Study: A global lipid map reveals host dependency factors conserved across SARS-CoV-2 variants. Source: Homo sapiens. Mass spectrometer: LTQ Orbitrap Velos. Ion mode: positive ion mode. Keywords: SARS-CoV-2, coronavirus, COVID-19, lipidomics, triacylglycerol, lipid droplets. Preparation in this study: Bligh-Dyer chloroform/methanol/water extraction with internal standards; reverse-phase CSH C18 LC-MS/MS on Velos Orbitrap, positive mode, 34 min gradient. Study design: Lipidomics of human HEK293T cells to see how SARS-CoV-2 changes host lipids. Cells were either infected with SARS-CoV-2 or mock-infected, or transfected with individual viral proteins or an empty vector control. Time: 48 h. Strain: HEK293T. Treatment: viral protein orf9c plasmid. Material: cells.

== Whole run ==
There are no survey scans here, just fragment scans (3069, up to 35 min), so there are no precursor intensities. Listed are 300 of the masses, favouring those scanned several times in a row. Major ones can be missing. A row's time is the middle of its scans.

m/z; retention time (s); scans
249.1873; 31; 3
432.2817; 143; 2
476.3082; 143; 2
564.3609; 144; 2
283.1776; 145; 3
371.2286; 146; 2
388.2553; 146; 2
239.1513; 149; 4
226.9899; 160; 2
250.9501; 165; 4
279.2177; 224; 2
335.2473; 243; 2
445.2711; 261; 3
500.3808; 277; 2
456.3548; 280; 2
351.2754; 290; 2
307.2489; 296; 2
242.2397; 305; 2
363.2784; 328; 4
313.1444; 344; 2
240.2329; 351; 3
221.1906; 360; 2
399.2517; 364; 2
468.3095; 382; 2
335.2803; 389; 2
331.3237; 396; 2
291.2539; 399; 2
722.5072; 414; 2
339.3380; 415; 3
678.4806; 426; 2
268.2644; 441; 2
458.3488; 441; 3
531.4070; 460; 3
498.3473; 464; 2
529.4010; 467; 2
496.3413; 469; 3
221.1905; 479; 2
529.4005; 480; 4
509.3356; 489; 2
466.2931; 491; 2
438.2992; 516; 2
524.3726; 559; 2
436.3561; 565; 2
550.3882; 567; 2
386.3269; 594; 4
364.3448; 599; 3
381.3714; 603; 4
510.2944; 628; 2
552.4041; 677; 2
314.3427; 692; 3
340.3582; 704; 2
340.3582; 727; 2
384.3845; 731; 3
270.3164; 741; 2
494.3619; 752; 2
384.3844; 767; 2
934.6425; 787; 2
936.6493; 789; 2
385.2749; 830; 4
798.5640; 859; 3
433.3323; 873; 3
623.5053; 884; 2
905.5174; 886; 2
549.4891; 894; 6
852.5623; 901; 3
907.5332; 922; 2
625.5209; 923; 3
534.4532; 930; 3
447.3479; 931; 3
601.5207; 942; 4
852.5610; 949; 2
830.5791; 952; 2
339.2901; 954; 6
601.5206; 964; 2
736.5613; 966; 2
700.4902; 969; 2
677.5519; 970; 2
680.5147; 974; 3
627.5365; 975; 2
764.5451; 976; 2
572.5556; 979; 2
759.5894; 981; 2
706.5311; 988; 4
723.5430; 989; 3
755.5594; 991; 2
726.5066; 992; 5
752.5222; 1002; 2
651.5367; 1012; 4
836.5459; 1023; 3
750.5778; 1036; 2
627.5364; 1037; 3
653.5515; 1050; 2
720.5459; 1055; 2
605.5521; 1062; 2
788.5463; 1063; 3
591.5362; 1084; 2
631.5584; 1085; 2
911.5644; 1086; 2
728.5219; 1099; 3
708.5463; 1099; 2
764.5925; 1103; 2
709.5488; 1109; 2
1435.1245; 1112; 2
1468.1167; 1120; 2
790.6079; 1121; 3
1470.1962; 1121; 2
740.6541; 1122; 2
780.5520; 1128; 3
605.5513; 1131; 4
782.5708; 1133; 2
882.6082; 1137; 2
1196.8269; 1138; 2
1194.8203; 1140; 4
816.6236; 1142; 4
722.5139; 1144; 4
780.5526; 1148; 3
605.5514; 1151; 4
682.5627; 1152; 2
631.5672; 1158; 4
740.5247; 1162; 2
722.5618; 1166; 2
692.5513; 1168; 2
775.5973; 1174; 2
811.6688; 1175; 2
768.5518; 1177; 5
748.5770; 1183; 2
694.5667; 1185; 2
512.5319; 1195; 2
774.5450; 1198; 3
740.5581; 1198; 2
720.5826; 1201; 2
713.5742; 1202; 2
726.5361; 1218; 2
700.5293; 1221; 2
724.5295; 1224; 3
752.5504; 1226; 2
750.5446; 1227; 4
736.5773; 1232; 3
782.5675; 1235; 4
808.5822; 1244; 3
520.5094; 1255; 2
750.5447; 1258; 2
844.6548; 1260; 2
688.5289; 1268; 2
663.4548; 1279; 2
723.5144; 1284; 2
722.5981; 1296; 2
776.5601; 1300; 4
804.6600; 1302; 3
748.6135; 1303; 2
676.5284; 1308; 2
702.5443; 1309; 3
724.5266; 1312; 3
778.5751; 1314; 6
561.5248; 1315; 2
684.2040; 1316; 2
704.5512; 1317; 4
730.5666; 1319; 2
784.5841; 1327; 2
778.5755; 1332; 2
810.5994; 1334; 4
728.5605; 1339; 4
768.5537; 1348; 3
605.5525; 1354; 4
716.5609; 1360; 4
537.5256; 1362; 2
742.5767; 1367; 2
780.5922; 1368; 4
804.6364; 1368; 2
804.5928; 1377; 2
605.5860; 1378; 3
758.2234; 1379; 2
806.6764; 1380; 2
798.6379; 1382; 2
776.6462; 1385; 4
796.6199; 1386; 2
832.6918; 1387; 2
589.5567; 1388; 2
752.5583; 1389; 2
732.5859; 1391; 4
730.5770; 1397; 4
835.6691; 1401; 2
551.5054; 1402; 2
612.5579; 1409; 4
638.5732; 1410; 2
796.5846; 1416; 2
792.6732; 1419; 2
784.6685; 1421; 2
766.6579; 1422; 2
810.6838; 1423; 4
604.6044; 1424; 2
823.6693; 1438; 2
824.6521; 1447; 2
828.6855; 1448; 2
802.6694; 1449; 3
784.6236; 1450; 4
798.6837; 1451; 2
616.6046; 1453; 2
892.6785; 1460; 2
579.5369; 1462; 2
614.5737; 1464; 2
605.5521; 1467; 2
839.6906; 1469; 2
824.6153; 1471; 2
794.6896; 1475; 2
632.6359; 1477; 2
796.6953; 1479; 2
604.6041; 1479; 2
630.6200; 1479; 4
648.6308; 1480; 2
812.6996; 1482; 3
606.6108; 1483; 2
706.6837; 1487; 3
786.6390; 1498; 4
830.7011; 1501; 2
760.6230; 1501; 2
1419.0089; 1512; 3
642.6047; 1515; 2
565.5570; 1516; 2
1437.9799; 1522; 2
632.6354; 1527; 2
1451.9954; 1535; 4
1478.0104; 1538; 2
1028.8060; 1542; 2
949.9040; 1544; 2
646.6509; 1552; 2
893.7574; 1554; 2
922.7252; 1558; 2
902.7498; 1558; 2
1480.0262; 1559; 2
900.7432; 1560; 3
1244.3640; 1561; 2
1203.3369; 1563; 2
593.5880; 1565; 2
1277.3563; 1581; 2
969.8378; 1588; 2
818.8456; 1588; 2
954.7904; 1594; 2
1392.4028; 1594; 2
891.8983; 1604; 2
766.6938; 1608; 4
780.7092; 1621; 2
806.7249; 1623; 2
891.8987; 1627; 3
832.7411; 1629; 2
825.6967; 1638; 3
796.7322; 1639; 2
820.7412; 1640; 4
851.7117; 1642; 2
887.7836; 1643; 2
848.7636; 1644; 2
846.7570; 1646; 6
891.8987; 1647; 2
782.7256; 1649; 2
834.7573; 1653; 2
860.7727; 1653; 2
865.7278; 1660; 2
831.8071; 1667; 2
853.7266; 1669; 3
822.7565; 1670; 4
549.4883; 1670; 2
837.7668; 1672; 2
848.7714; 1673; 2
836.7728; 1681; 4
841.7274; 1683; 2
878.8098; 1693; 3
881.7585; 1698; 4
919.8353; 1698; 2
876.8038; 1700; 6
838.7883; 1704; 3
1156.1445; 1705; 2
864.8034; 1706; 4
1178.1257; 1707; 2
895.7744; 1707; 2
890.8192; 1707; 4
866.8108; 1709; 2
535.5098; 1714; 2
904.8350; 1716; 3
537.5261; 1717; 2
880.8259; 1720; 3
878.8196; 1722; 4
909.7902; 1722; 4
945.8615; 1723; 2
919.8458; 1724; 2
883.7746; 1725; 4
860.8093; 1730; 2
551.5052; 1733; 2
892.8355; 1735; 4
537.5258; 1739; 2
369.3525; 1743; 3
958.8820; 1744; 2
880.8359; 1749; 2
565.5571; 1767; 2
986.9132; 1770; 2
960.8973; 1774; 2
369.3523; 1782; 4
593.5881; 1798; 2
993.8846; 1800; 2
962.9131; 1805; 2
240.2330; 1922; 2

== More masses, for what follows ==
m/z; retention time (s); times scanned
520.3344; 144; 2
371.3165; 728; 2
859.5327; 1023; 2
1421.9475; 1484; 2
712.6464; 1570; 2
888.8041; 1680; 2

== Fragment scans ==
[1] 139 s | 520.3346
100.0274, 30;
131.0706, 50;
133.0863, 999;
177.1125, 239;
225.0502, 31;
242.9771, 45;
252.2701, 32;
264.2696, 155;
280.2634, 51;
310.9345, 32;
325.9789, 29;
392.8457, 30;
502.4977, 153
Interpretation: Likely undecaethylene glycol, OCCOCCOCCOCCOCCOCCOCCOCCOCCOCCOCCO (C22H46O12, [M+NH4]+). Confidence 0.83.
Ranked candidates for C22H46O12 [M+NH4]+:
- undecaethylene glycol, OCCOCCOCCOCCOCCOCCOCCOCCOCCOCCOCCO (83%)
- not listed (17%)
Fragment ions:
- 280.2634 = C18H34NO+
- 264.2696 = C18H34N+
- 177.1125 = C8H17O4+ (piece *CCOCCOCCOCCO)
- 133.0863 = C6H13O3+ (piece *CCOCCOCCO)
- 131.0706 = C6H11O3+

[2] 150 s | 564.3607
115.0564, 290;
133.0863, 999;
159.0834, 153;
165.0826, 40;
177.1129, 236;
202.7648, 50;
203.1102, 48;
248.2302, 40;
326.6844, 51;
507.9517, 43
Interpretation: Likely dodecaethylene glycol, OCCOCCOCCOCCOCCOCCOCCOCCOCCOCCOCCOCCO (C24H50O13, [M+NH4]+). Confidence 0.74. Likely class: Organooxygen compounds.
Ranked candidates for C24H50O13 [M+NH4]+:
- dodecaethylene glycol, OCCOCCOCCOCCOCCOCCOCCOCCOCCOCCOCCOCCO (74%)
- not listed (26%)
Fragment ions:
- 177.1129 = C8H17O4+ (piece *CCOCCOCCOCCO)
- 133.0863 = C6H13O3+ (piece *CCOCCOCCO)

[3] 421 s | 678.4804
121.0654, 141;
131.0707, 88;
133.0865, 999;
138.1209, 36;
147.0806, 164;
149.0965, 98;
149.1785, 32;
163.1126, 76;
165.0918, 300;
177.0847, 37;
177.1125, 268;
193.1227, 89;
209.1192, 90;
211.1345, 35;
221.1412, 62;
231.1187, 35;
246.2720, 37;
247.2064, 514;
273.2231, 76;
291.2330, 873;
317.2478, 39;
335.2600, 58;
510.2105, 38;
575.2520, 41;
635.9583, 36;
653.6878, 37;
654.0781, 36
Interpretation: Tentatively CCCCCCCCCc1ccc(OCCOCCOCCOCCOCCOCCOCCOCCOCCOCCO)cc1 or a related isomer (C35H64O11, [M+NH4]+). Confidence 0.52. Likely class: Phenol ethers.
Ranked candidates for C35H64O11 [M+NH4]+:
- CCCCCCCCCc1ccc(OCCOCCOCCOCCOCCOCCOCCOCCOCCOCCO)cc1 (34%)
- CC(C)CC(C)CC(C)c1ccc(OCCOCCOCCOCCOCCOCCOCCOCCOCCOCCO)cc1 (6%)
- CCC(C)CCC(CC)c1ccc(OCCOCCOCCOCCOCCOCCOCCOCCOCCOCCO)cc1 (6%)
- CCCCCCC(C)(C)c1ccc(OCCOCCOCCOCCOCCOCCOCCOCCOCCOCCO)cc1 (4%)
- CC(C)CCCCCCc1ccc(OCCOCCOCCOCCOCCOCCOCCOCCOCCOCCO)cc1 (3%)
- not listed (47%)
Fragment ions:
- 335.2600 = C21H35O3+
- 291.2330 = C19H31O2+
- 247.2064 = C17H27O+
- 193.1227 = C12H17O2+
- 177.1125 = C8H17O4+
- 165.0918 = C10H13O2+
- 163.1126 = C11H15O+
- 149.0965 = C10H13O+
- 147.0806 = C10H11O+
- 133.0865 = C6H13O3+
- 131.0707 = C6H11O3+
- 121.0654 = C8H9O+

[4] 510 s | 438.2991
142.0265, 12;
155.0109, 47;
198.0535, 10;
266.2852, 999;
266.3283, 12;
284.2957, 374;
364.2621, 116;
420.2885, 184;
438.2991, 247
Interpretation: LPE O-16:1, C21H44NO6P, [M+H]+ (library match). (ether lysophosphatidylethanolamine).
Fragment ions:
- 438.2991 = C21H45NO6P+ precursor
- 420.2885 = C21H43NO5P+
- 364.2621 = C18H39NO4P+
- 284.2957 = C18H38NO+
- 266.2852 = C18H36N+
- 198.0535 = C5H13NO5P+
- 155.0109 = C3H8O5P+
- 142.0265 = C2H9NO4P+

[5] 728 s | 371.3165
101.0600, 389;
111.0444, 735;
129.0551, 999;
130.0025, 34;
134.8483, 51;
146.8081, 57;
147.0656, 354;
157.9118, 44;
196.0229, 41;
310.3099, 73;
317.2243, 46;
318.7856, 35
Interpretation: Likely Di(2-ethylhexyl) adipate, CCCCC(CC)COC(=O)CCCCC(=O)OCC(CC)CCCC (C22H42O4, [M+H]+). Confidence 0.75. Likely class: Fatty Acyls.
Ranked candidates for C22H42O4 [M+H]+:
- Di(2-ethylhexyl) adipate, CCCCC(CC)COC(=O)CCCCC(=O)OCC(CC)CCCC (75%)
- Dioctyl adipate, CCCCCCCCOC(=O)CCCCC(=O)OCCCCCCCC (7%)
- not listed (18%)
Fragment ions:
- 147.0656 = C6H11O4+
- 129.0551 = C6H9O3+
- 111.0444 = C6H7O2+
- 101.0600 = C5H9O2+

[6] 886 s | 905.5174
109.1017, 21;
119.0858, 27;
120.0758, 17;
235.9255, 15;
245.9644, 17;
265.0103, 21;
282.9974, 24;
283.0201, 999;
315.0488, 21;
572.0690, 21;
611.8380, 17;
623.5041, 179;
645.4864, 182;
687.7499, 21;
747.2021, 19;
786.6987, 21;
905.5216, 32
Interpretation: Lipid PI 38:6 (C47H79O13P, [M+Na]+); chains and positions are not fixed. Confidence 0.96.
Fragment ions:
- 905.5216 = C47H79NaO13P+ precursor
- 283.0201 = C6H13NaO9P+

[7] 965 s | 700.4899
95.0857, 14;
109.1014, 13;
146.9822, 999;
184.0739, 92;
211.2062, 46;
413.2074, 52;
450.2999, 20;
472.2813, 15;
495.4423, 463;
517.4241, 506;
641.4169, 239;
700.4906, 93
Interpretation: C36H72NO8P, [M+Na]+: PC 28:0 or an isomer (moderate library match). Only the total of carbons and double bonds is known.
Fragment ions:
- 700.4906 = C36H72NNaO8P+ precursor
- 517.4241 = C31H58NaO4+
- 495.4423 = C31H59O4+
- 472.2813 = C22H44NNaO6P+
- 450.2999 = C22H45NO6P+
- 413.2074 = C19H35NaO6P+
- 211.2062 = C14H27O+
- 146.9822 = C2H5NaO4P+
- 109.1014 = C8H13+
- 95.0857 = C7H11+

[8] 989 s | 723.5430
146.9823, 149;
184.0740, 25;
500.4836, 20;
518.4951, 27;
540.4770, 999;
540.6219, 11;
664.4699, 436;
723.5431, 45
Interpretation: Lipid SM 34:2;O2 (C39H77N2O6P, [M+Na]+); chains and positions are not fixed. Confidence 0.98.
Fragment ions:
- 723.5431 = C39H77N2NaO6P+ precursor
- 664.4699 = C36H68NNaO6P+
- 540.4770 = C34H63NNaO2+
- 146.9823 = C2H5NaO4P+

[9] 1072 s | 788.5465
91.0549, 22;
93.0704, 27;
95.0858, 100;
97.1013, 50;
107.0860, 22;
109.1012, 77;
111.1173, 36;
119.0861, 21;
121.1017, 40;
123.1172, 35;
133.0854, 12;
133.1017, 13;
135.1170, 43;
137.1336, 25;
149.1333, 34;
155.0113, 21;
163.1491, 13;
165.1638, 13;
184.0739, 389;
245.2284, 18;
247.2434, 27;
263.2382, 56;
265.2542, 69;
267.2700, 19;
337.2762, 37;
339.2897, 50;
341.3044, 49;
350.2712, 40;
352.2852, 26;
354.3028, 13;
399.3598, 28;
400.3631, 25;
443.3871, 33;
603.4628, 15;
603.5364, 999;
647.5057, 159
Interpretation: PS 36:2, C42H78NO10P, [M+H]+; phosphatidylserine by its class-specific fragments. Sum composition; the individual chains are not resolved.
Fragment ions:
- 647.5057 = C39H70NO4P+•
- 603.5364 = C39H71O4+
- 350.2712 = C21H36NO3+
- 339.2897 = C21H39O3+
- 265.2542 = C18H33O+
- 263.2382 = C18H31O+
- 135.1170 = C10H15+
- 109.1012 = C8H13+
- 97.1013 = C7H13+
- 95.0858 = C7H11+

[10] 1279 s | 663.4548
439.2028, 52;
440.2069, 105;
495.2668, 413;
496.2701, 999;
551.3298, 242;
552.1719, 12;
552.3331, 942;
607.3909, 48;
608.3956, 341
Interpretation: Likely Tris(2,4-di-tert-butylphenyl)phosphate, CC(C)(C)c1ccc(OP(=O)(Oc2ccc(C(C)(C)C)cc2C(C)(C)C)Oc2ccc(C(C)(C)C)cc2C(C)(C)C)c(C(C)(C)C)c1 (C42H63O4P, [M+H]+).

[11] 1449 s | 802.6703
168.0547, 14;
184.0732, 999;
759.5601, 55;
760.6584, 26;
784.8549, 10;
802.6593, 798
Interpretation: Lipid: PC O-38:1 (C46H92NO7P, [M+H]+).
Fragment ions:
- 184.0732 = C5H15NO4P+

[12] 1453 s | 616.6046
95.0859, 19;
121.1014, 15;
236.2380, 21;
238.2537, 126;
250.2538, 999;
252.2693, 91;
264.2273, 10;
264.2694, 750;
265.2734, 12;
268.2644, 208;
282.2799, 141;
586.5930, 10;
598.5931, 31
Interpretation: Cer 41:2;O2, C41H79NO3, [M+H-H2O]+; ceramide by its class-specific fragments. Sum composition; the individual chains are not resolved.
Fragment ions:
- 282.2799 = C18H36NO+
- 268.2644 = C17H34NO+
- 264.2694 = C18H34N+
- 252.2693 = C17H34N+
- 250.2538 = C17H32N+
- 238.2537 = C16H32N+

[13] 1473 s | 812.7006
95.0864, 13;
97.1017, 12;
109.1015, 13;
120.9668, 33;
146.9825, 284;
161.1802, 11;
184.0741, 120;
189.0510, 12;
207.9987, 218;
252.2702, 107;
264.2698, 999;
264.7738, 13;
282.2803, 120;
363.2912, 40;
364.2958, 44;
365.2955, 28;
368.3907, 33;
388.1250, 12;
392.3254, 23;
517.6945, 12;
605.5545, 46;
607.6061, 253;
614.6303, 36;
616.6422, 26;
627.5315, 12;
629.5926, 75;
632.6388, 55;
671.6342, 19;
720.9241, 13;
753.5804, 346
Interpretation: Lipid: HexCer 18:1;O2/24:0 (C48H93NO8, [M+H]+). Double-bond positions are not determined.
Fragment ions:
- 607.6061 = C40H79O3+
- 282.2803 = C18H36NO+
- 264.2698 = C18H34N+
- 252.2702 = C17H34N+

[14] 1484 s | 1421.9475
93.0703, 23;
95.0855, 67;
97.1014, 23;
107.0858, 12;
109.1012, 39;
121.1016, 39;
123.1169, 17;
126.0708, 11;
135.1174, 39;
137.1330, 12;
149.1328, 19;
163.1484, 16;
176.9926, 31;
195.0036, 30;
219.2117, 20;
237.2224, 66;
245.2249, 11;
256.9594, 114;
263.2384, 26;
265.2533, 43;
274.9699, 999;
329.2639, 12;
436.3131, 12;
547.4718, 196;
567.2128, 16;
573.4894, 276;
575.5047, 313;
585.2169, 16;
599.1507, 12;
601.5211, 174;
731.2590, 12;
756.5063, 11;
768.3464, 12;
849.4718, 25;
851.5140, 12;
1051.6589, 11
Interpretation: A weak lead: CL 68:5, C77H140O17P2, [M+Na]+. This ion alone may not settle the call. Confidence 0.61.
Fragment ions:
- 274.9699 = C3H10NaO9P2+
- 265.2533 = C18H33O+
- 256.9594 = C3H8NaO8P2+
- 237.2224 = C16H29O+
- 95.0855 = C7H11+

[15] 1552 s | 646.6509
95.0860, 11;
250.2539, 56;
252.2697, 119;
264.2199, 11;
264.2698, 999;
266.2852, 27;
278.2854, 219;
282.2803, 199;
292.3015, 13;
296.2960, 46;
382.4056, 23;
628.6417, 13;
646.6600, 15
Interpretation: ceramide; Cer 18:1;O2/25:0; C43H85NO3; [M+H-H2O]+.
Fragment ions:
- 296.2960 = C19H38NO+
- 282.2803 = C18H36NO+
- 278.2854 = C19H36N+
- 264.2698 = C18H34N+
- 252.2697 = C17H34N+
- 250.2539 = C17H32N+

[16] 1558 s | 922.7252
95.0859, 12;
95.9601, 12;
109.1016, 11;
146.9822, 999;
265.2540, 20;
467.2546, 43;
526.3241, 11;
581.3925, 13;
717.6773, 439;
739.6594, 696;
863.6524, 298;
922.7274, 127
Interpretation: Likely the lipid PC 44:1 (C52H102NO8P, [M+Na]+). This ion alone may not settle the call. Confidence 0.74.
Fragment ions:
- 922.7274 = C52H102NNaO8P+ precursor
- 863.6524 = C49H93NaO8P+
- 467.2546 = C23H41NaO6P+
- 146.9822 = C2H5NaO4P+

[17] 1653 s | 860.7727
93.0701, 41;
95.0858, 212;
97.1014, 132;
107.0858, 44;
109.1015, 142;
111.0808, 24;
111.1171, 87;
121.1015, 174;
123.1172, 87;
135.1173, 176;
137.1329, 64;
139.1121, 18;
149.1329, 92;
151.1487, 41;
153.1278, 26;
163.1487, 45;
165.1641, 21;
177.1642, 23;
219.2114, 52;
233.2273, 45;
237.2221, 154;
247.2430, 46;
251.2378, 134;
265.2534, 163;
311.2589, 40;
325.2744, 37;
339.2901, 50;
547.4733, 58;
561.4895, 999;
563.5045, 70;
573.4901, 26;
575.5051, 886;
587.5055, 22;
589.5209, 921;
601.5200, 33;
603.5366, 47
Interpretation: triacylglycerol; TG 51:3; C54H98O6; [M+NH4]+. Only the total of carbons and double bonds is known.
Fragment ions:
- 603.5366 = C39H71O4+
- 589.5209 = C38H69O4+
- 575.5051 = C37H67O4+
- 563.5045 = C36H67O4+
- 561.4895 = C36H65O4+
- 547.4733 = C35H63O4+
- 339.2901 = C21H39O3+
- 311.2589 = C19H35O3+
- 265.2534 = C18H33O+
- 251.2378 = C17H31O+
- 247.2430 = C18H31+
- 237.2221 = C16H29O+
- 233.2273 = C17H29+
- 219.2114 = C16H27+
- 163.1487 = C12H19+
- 151.1487 = C11H19+
- 149.1329 = C11H17+
- 137.1329 = C10H17+
- 135.1173 = C10H15+
- 123.1172 = C9H15+
- 121.1015 = C9H13+
- 111.1171 = C8H15+
- 109.1015 = C8H13+
- 107.0858 = C8H11+
- 97.1014 = C7H13+
- 95.0858 = C7H11+
- 93.0701 = C7H9+

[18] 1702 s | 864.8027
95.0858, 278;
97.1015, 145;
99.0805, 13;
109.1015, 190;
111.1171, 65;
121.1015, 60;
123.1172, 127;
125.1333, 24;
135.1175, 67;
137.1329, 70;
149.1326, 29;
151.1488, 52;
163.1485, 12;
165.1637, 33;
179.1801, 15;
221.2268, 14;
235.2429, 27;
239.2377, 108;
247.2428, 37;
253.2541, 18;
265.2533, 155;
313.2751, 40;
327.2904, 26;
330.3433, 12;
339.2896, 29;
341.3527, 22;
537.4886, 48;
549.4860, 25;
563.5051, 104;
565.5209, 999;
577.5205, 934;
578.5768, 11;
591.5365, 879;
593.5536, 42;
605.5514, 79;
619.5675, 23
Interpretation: triacylglycerol; TG 51:1; C54H102O6; [M+NH4]+.
Fragment ions:
- 605.5514 = C39H73O4+
- 593.5536 = C38H73O4+
- 591.5365 = C38H71O4+
- 577.5205 = C37H69O4+
- 565.5209 = C36H69O4+
- 563.5051 = C36H67O4+
- 537.4886 = C34H65O4+
- 265.2533 = C18H33O+
- 239.2377 = C16H31O+
- 151.1488 = C11H19+
- 137.1329 = C10H17+
- 135.1175 = C10H15+
- 123.1172 = C9H15+
- 121.1015 = C9H13+
- 111.1171 = C8H15+
- 109.1015 = C8H13+
- 97.1015 = C7H13+
- 95.0858 = C7H11+

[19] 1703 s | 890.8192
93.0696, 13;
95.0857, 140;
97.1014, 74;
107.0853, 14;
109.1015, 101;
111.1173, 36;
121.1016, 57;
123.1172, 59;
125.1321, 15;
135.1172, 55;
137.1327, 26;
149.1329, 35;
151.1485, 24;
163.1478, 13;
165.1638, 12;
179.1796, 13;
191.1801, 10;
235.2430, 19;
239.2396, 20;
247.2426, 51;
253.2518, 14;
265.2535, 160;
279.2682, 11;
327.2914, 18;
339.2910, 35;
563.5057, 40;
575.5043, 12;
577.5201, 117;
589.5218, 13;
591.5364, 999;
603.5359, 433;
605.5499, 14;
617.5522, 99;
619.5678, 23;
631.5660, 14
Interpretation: Level 3: TG 53:2 | C56H104O6 | [M+NH4]+.
Fragment ions:
- 617.5522 = C40H73O4+
- 603.5359 = C39H71O4+
- 591.5364 = C38H71O4+
- 577.5201 = C37H69O4+
- 265.2535 = C18H33O+
- 247.2426 = C18H31+
- 135.1172 = C10H15+
- 123.1172 = C9H15+
- 121.1016 = C9H13+
- 109.1015 = C8H13+
- 97.1014 = C7H13+
- 95.0857 = C7H11+

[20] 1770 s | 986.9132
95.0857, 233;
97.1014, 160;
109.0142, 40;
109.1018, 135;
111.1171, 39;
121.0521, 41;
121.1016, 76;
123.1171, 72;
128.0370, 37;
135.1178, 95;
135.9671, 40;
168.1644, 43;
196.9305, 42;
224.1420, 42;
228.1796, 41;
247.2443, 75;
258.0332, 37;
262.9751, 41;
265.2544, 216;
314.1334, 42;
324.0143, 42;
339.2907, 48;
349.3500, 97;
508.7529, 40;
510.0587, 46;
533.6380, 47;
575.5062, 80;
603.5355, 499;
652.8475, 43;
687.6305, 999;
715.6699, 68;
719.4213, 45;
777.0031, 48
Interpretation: Level 3: TG 60:3 | C63H116O6 | [M+NH4]+. Only the total of carbons and double bonds is known.
Fragment ions:
- 687.6305 = C45H83O4+
- 603.5355 = C39H71O4+
- 575.5062 = C37H67O4+
- 339.2907 = C21H39O3+
- 135.1178 = C10H15+
- 123.1171 = C9H15+
- 121.1016 = C9H13+
- 109.1018 = C8H13+
- 97.1014 = C7H13+
- 95.0857 = C7H11+

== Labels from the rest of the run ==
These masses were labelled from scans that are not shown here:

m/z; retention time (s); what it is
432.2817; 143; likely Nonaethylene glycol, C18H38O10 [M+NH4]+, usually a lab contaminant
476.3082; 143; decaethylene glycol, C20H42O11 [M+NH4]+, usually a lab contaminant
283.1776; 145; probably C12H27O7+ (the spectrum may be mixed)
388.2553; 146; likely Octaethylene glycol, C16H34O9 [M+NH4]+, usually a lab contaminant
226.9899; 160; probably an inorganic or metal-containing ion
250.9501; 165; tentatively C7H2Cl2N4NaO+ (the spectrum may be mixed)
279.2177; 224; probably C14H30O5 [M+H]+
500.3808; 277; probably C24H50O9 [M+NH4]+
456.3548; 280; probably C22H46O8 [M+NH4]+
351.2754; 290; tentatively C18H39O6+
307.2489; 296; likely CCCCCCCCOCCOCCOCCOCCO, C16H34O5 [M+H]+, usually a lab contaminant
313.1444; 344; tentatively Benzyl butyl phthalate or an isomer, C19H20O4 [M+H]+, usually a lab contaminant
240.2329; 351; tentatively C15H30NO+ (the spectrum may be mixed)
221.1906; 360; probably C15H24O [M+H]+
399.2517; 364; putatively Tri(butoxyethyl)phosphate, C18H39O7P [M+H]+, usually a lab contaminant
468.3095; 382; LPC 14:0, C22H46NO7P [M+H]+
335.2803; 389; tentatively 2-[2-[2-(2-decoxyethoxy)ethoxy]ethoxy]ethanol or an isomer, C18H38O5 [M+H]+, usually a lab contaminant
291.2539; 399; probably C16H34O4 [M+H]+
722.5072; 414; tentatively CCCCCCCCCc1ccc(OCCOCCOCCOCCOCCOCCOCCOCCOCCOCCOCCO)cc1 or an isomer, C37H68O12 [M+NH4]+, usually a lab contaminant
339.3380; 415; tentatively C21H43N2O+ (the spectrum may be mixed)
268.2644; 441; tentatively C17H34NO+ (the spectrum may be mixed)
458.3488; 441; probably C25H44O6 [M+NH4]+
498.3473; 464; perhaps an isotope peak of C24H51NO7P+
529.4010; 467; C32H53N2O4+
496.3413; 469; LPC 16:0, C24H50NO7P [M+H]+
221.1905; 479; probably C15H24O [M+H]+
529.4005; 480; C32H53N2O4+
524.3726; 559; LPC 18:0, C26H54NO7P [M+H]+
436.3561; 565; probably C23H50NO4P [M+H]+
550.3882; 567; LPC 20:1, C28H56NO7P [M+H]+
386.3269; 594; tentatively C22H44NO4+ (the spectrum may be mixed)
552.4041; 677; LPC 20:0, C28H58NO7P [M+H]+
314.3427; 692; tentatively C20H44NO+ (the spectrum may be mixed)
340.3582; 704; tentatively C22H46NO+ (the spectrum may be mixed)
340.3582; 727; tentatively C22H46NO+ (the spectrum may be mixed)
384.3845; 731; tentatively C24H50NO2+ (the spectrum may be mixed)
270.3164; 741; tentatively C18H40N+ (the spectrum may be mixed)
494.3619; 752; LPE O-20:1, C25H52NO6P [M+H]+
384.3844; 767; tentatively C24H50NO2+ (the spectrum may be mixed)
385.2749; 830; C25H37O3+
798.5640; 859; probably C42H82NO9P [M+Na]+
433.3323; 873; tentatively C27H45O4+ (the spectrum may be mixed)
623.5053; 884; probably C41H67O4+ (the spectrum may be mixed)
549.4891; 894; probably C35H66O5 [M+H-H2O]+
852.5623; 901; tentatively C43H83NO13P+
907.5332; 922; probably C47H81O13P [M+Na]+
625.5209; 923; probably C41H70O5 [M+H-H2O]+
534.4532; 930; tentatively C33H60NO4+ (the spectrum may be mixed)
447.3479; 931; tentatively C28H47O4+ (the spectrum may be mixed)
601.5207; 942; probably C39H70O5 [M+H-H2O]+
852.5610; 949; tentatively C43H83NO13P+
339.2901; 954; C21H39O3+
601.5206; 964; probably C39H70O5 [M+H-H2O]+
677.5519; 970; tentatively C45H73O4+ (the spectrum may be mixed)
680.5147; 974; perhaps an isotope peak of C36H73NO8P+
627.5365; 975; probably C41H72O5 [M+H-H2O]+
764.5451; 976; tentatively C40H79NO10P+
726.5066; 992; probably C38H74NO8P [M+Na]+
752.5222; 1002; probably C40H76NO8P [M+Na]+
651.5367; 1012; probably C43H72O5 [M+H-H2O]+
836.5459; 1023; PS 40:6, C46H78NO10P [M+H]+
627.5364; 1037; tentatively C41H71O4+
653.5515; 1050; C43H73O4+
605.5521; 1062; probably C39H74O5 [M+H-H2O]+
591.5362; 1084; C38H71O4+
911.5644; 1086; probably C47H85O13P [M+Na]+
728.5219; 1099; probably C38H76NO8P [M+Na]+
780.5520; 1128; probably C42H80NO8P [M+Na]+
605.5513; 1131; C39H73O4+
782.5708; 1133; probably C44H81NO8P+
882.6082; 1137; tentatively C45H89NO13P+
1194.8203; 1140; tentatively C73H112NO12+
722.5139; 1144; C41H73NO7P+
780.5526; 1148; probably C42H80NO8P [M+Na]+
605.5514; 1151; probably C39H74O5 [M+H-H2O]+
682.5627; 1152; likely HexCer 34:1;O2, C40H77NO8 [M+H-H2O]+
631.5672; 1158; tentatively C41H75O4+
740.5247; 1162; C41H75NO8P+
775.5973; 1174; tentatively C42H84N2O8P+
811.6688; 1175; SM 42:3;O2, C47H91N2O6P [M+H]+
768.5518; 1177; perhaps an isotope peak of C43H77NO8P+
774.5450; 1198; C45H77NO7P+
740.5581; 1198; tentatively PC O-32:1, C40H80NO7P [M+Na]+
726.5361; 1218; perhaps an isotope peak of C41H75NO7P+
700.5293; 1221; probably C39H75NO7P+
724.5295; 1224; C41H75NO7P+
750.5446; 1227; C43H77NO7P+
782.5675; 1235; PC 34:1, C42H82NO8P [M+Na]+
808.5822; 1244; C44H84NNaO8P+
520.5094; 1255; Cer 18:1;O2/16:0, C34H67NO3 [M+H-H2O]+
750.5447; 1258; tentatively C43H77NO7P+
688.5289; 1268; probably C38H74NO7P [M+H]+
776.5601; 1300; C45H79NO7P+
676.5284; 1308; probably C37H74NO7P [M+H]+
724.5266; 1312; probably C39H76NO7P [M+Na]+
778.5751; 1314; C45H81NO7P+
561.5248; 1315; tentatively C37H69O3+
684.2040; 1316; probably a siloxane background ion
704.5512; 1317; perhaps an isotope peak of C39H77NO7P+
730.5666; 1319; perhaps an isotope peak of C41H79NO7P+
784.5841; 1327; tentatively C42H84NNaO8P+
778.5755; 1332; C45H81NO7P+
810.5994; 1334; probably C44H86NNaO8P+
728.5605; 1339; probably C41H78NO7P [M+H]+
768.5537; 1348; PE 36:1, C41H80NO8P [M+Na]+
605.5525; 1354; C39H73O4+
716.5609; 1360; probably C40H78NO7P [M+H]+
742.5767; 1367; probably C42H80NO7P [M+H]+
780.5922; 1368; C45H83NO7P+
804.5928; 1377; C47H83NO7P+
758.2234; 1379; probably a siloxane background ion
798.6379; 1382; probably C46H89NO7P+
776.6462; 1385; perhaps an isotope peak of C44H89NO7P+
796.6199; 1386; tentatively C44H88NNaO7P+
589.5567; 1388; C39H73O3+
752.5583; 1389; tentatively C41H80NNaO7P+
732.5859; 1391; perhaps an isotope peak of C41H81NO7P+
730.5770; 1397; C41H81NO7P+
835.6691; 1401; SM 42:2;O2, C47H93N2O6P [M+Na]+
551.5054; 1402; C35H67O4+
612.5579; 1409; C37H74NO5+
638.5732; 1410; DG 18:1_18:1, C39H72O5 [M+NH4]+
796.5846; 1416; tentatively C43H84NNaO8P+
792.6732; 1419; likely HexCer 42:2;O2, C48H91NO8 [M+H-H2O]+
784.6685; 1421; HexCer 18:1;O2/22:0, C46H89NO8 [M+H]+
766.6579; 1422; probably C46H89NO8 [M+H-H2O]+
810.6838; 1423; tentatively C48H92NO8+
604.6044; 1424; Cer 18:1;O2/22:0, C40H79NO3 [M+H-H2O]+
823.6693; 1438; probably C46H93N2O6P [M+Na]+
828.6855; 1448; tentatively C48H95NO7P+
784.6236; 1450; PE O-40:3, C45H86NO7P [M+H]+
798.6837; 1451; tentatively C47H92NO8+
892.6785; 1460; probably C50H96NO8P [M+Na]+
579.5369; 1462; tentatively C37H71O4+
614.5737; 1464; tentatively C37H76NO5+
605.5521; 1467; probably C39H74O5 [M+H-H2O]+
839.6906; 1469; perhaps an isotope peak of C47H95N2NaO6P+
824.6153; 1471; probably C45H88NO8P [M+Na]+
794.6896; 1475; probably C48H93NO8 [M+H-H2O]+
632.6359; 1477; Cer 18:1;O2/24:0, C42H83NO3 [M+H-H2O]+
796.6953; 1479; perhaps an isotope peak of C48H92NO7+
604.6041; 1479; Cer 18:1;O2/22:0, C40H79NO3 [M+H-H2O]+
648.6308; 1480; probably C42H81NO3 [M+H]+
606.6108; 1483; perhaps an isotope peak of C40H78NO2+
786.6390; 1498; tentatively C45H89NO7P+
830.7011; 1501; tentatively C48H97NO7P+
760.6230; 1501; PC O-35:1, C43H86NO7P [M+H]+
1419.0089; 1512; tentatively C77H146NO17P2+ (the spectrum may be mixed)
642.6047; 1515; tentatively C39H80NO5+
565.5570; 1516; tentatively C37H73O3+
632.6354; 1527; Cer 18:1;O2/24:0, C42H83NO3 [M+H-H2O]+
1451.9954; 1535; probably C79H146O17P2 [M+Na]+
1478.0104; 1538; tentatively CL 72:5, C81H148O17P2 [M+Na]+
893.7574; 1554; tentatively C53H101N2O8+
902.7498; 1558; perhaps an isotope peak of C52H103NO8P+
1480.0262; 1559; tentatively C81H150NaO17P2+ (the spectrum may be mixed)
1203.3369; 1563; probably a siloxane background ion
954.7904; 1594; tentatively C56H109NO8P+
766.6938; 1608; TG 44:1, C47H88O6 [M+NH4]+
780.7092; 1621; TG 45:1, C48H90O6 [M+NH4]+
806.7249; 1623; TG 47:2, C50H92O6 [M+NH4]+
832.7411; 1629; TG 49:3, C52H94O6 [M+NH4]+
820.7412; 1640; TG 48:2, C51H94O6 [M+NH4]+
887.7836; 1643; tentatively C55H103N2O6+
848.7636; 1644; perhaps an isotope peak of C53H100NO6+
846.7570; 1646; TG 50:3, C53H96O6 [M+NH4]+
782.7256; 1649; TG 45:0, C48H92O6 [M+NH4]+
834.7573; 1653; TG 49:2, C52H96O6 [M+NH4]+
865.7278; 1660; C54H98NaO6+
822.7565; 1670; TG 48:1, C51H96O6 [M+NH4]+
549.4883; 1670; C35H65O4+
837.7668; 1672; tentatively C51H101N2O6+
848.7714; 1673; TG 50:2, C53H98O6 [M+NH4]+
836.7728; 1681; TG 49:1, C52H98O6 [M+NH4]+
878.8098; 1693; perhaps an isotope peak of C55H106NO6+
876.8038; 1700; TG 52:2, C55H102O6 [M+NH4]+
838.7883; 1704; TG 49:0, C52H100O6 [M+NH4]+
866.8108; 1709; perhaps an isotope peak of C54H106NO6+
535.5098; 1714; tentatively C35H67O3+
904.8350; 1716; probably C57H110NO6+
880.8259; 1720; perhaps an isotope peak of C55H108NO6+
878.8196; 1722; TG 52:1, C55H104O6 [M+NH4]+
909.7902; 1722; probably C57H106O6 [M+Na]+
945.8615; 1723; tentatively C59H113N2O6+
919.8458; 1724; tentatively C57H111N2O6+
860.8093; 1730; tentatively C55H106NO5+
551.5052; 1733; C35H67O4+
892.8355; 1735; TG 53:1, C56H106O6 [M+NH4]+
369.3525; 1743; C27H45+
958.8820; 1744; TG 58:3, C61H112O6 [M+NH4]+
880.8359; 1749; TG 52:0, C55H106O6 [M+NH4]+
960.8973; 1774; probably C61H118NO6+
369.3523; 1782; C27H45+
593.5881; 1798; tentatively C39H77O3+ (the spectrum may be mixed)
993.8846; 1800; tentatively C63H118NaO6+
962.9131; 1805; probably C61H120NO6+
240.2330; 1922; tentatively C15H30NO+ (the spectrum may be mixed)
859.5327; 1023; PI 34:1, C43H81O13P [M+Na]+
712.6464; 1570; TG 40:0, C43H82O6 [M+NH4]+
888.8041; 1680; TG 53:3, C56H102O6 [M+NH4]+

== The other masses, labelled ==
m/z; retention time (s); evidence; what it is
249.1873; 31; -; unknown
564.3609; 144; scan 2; likely dodecaethylene glycol, C24H50O13 [M+NH4]+, usually a lab contaminant
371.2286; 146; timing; probably [M+H]+ of the molecule that gives 388.2553 (likely Octaethylene glycol), usually a lab contaminant
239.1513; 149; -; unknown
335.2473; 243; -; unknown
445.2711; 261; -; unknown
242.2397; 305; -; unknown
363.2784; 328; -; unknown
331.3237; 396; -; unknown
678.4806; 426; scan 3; tentatively CCCCCCCCCc1ccc(OCCOCCOCCOCCOCCOCCOCCOCCOCCOCCO)cc1 or an isomer, C35H64O11 [M+NH4]+, usually a lab contaminant
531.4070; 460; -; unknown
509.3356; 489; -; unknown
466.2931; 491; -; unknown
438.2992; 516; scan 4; putatively LPE O-16:1, C21H44NO6P [M+H]+
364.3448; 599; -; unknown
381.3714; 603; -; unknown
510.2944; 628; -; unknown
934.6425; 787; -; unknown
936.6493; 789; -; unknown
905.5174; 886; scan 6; PI 38:6, C47H79O13P [M+Na]+
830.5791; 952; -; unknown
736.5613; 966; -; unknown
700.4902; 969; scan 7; tentatively PC 28:0 or an isomer, C36H72NO8P [M+Na]+
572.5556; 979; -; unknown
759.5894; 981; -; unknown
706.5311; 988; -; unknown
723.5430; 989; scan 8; SM 34:2;O2, C39H77N2O6P [M+Na]+
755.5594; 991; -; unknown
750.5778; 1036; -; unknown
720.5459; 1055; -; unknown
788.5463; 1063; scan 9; PS 36:2, C42H78NO10P [M+H]+
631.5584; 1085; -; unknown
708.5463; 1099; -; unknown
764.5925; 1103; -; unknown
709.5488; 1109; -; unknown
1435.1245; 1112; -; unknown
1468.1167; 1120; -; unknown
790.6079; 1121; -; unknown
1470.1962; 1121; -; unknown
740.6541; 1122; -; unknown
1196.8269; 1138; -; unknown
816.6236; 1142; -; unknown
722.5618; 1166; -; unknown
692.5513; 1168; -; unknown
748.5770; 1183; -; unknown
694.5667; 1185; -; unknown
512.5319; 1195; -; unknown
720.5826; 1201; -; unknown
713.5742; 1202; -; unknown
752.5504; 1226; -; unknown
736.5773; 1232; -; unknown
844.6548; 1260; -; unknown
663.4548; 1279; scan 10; likely Tris(2,4-di-tert-butylphenyl)phosphate, C42H63O4P [M+H]+, usually a lab contaminant
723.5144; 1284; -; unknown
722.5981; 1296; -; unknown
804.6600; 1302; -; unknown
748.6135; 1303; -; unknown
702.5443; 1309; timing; probably [M+H]+ of the molecule that gives 724.5266 (C39H76NO7P)
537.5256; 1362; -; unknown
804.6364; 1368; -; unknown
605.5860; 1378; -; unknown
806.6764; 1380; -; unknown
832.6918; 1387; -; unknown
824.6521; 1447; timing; probably [M+Na]+ of the molecule that gives 802.6694 (PC O-38:1)
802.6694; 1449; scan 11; PC O-38:1, C46H92NO7P [M+H]+
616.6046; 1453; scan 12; Cer 41:2;O2, C41H79NO3 [M+H-H2O]+
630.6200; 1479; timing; probably [M+H-H2O]+ of the molecule that gives 648.6308 (C42H81NO3)
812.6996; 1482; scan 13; HexCer 18:1;O2/24:0, C48H93NO8 [M+H]+
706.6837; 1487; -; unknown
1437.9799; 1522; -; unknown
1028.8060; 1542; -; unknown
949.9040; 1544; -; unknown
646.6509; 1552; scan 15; Cer 18:1;O2/25:0, C43H85NO3 [M+H-H2O]+
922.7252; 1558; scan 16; likely PC 44:1, C52H102NO8P [M+Na]+
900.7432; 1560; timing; probably [M+H]+ of the molecule that gives 922.7252 (likely PC 44:1)
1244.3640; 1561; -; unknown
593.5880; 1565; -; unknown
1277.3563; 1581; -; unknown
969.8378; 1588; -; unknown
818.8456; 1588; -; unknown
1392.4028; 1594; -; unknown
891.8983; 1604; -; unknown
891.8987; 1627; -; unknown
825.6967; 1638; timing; probably [M+Na]+ of the molecule that gives 820.7412 (TG 48:2)
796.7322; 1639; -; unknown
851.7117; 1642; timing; probably [M+Na]+ of the molecule that gives 846.7570 (TG 50:3)
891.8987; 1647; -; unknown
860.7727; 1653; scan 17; TG 51:3, C54H98O6 [M+NH4]+
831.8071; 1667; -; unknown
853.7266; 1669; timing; probably [M+Na]+ of the molecule that gives 848.7714 (TG 50:2)
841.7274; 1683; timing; probably [M+Na]+ of the molecule that gives 836.7728 (TG 49:1)
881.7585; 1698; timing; probably [M+Na]+ of the molecule that gives 876.8038 (TG 52:2)
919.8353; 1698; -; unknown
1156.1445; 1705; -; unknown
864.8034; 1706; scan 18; TG 51:1, C54H102O6 [M+NH4]+
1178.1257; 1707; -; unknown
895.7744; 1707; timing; probably [M+Na]+ of the molecule that gives 890.8192 (TG 53:2)
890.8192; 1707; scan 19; TG 53:2, C56H104O6 [M+NH4]+
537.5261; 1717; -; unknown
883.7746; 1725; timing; probably [M+Na]+ of the molecule that gives 878.8196 (TG 52:1)
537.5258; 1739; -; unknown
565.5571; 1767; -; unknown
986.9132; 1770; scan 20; TG 60:3, C63H116O6 [M+NH4]+
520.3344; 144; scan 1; likely undecaethylene glycol, C22H46O12 [M+NH4]+, usually a lab contaminant
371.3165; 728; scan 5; likely Di(2-ethylhexyl) adipate, C22H42O4 [M+H]+, usually a lab contaminant
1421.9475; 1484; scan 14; tentatively CL 68:5, C77H140O17P2 [M+Na]+

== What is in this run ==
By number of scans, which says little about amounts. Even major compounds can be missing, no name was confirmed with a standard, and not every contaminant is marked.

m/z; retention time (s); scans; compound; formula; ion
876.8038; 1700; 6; TG 52:2; C55H102O6; [M+NH4]+
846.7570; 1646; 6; TG 50:3; C53H96O6; [M+NH4]+
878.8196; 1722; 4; TG 52:1; C55H104O6; [M+NH4]+
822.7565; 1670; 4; TG 48:1; C51H96O6; [M+NH4]+
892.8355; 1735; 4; TG 53:1; C56H106O6; [M+NH4]+
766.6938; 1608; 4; TG 44:1; C47H88O6; [M+NH4]+
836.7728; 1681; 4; TG 49:1; C52H98O6; [M+NH4]+
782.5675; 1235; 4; PC 34:1; C42H82NO8P; [M+Na]+
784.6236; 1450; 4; PE O-40:3; C45H86NO7P; [M+H]+
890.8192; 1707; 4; TG 53:2; C56H104O6; [M+NH4]+
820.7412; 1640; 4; TG 48:2; C51H94O6; [M+NH4]+
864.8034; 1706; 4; TG 51:1; C54H102O6; [M+NH4]+
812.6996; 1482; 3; HexCer 18:1;O2/24:0; C48H93NO8; [M+H]+
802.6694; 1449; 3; PC O-38:1; C46H92NO7P; [M+H]+
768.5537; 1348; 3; PE 36:1; C41H80NO8P; [M+Na]+
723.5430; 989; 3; SM 34:2;O2; C39H77N2O6P; [M+Na]+
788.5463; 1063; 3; PS 36:2; C42H78NO10P; [M+H]+
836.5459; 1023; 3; PS 40:6; C46H78NO10P; [M+H]+
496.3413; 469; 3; LPC 16:0; C24H50NO7P; [M+H]+
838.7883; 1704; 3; TG 49:0; C52H100O6; [M+NH4]+
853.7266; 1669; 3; TG 50:2; C53H98O6; probably [M+Na]+
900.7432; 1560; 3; likely PC 44:1; C52H102NO8P; probably [M+H]+
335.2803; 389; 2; tentatively 2-[2-[2-(2-decoxyethoxy)ethoxy]ethoxy]ethanol or an isomer, usually a lab contaminant; C18H38O5; [M+H]+
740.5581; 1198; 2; tentatively PC O-32:1; C40H80NO7P; [M+Na]+
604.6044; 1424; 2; Cer 18:1;O2/22:0; C40H79NO3; [M+H-H2O]+
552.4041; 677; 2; LPC 20:0; C28H58NO7P; [M+H]+
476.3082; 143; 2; decaethylene glycol, usually a lab contaminant; C20H42O11; [M+NH4]+
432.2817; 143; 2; likely Nonaethylene glycol, usually a lab contaminant; C18H38O10; [M+NH4]+
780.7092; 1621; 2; TG 45:1; C48H90O6; [M+NH4]+
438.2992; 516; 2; putatively LPE O-16:1; C21H44NO6P; [M+H]+
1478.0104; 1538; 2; tentatively CL 72:5; C81H148O17P2; [M+Na]+
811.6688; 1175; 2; SM 42:3;O2; C47H91N2O6P; [M+H]+
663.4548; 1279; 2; likely Tris(2,4-di-tert-butylphenyl)phosphate, usually a lab contaminant; C42H63O4P; [M+H]+
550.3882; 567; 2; LPC 20:1; C28H56NO7P; [M+H]+
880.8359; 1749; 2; TG 52:0; C55H106O6; [M+NH4]+
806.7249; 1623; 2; TG 47:2; C50H92O6; [M+NH4]+
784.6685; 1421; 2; HexCer 18:1;O2/22:0; C46H89NO8; [M+H]+
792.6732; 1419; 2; likely HexCer 42:2;O2; C48H91NO8; [M+H-H2O]+
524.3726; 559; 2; LPC 18:0; C26H54NO7P; [M+H]+
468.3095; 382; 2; LPC 14:0; C22H46NO7P; [M+H]+
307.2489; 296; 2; likely CCCCCCCCOCCOCCOCCOCCO, usually a lab contaminant; C16H34O5; [M+H]+
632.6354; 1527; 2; Cer 18:1;O2/24:0; C42H83NO3; [M+H-H2O]+
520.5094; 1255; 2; Cer 18:1;O2/16:0; C34H67NO3; [M+H-H2O]+
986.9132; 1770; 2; TG 60:3; C63H116O6; [M+NH4]+
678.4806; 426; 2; tentatively CCCCCCCCCc1ccc(OCCOCCOCCOCCOCCOCCOCCOCCOCCOCCO)cc1 or an isomer, usually a lab contaminant; C35H64O11; [M+NH4]+
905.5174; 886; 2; PI 38:6; C47H79O13P; [M+Na]+
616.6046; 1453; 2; Cer 41:2;O2; C41H79NO3; [M+H-H2O]+
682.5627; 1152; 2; likely HexCer 34:1;O2; C40H77NO8; [M+H-H2O]+
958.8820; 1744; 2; TG 58:3; C61H112O6; [M+NH4]+
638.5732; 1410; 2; DG 18:1_18:1; C39H72O5; [M+NH4]+
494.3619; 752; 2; LPE O-20:1; C25H52NO6P; [M+H]+
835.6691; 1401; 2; SM 42:2;O2; C47H93N2O6P; [M+Na]+
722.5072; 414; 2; tentatively CCCCCCCCCc1ccc(OCCOCCOCCOCCOCCOCCOCCOCCOCCOCCOCCO)cc1 or an isomer, usually a lab contaminant; C37H68O12; [M+NH4]+
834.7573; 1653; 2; TG 49:2; C52H96O6; [M+NH4]+
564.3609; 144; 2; likely dodecaethylene glycol, usually a lab contaminant; C24H50O13; [M+NH4]+
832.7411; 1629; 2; TG 49:3; C52H94O6; [M+NH4]+
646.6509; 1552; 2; Cer 18:1;O2/25:0; C43H85NO3; [M+H-H2O]+
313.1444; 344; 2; tentatively Benzyl butyl phthalate or an isomer, usually a lab contaminant; C19H20O4; [M+H]+
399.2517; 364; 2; putatively Tri(butoxyethyl)phosphate, usually a lab contaminant; C18H39O7P; [M+H]+
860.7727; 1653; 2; TG 51:3; C54H98O6; [M+NH4]+
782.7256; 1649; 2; TG 45:0; C48H92O6; [M+NH4]+
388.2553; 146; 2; likely Octaethylene glycol, usually a lab contaminant; C16H34O9; [M+NH4]+
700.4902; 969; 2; tentatively PC 28:0 or an isomer; C36H72NO8P; [M+Na]+
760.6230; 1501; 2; PC O-35:1; C43H86NO7P; [M+H]+
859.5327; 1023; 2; PI 34:1; C43H81O13P; [M+Na]+
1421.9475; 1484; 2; tentatively CL 68:5; C77H140O17P2; [M+Na]+
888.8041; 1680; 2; TG 53:3; C56H102O6; [M+NH4]+
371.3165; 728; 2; likely Di(2-ethylhexyl) adipate, usually a lab contaminant; C22H42O4; [M+H]+
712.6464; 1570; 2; TG 40:0; C43H82O6; [M+NH4]+
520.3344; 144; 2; likely undecaethylene glycol, usually a lab contaminant; C22H46O12; [M+NH4]+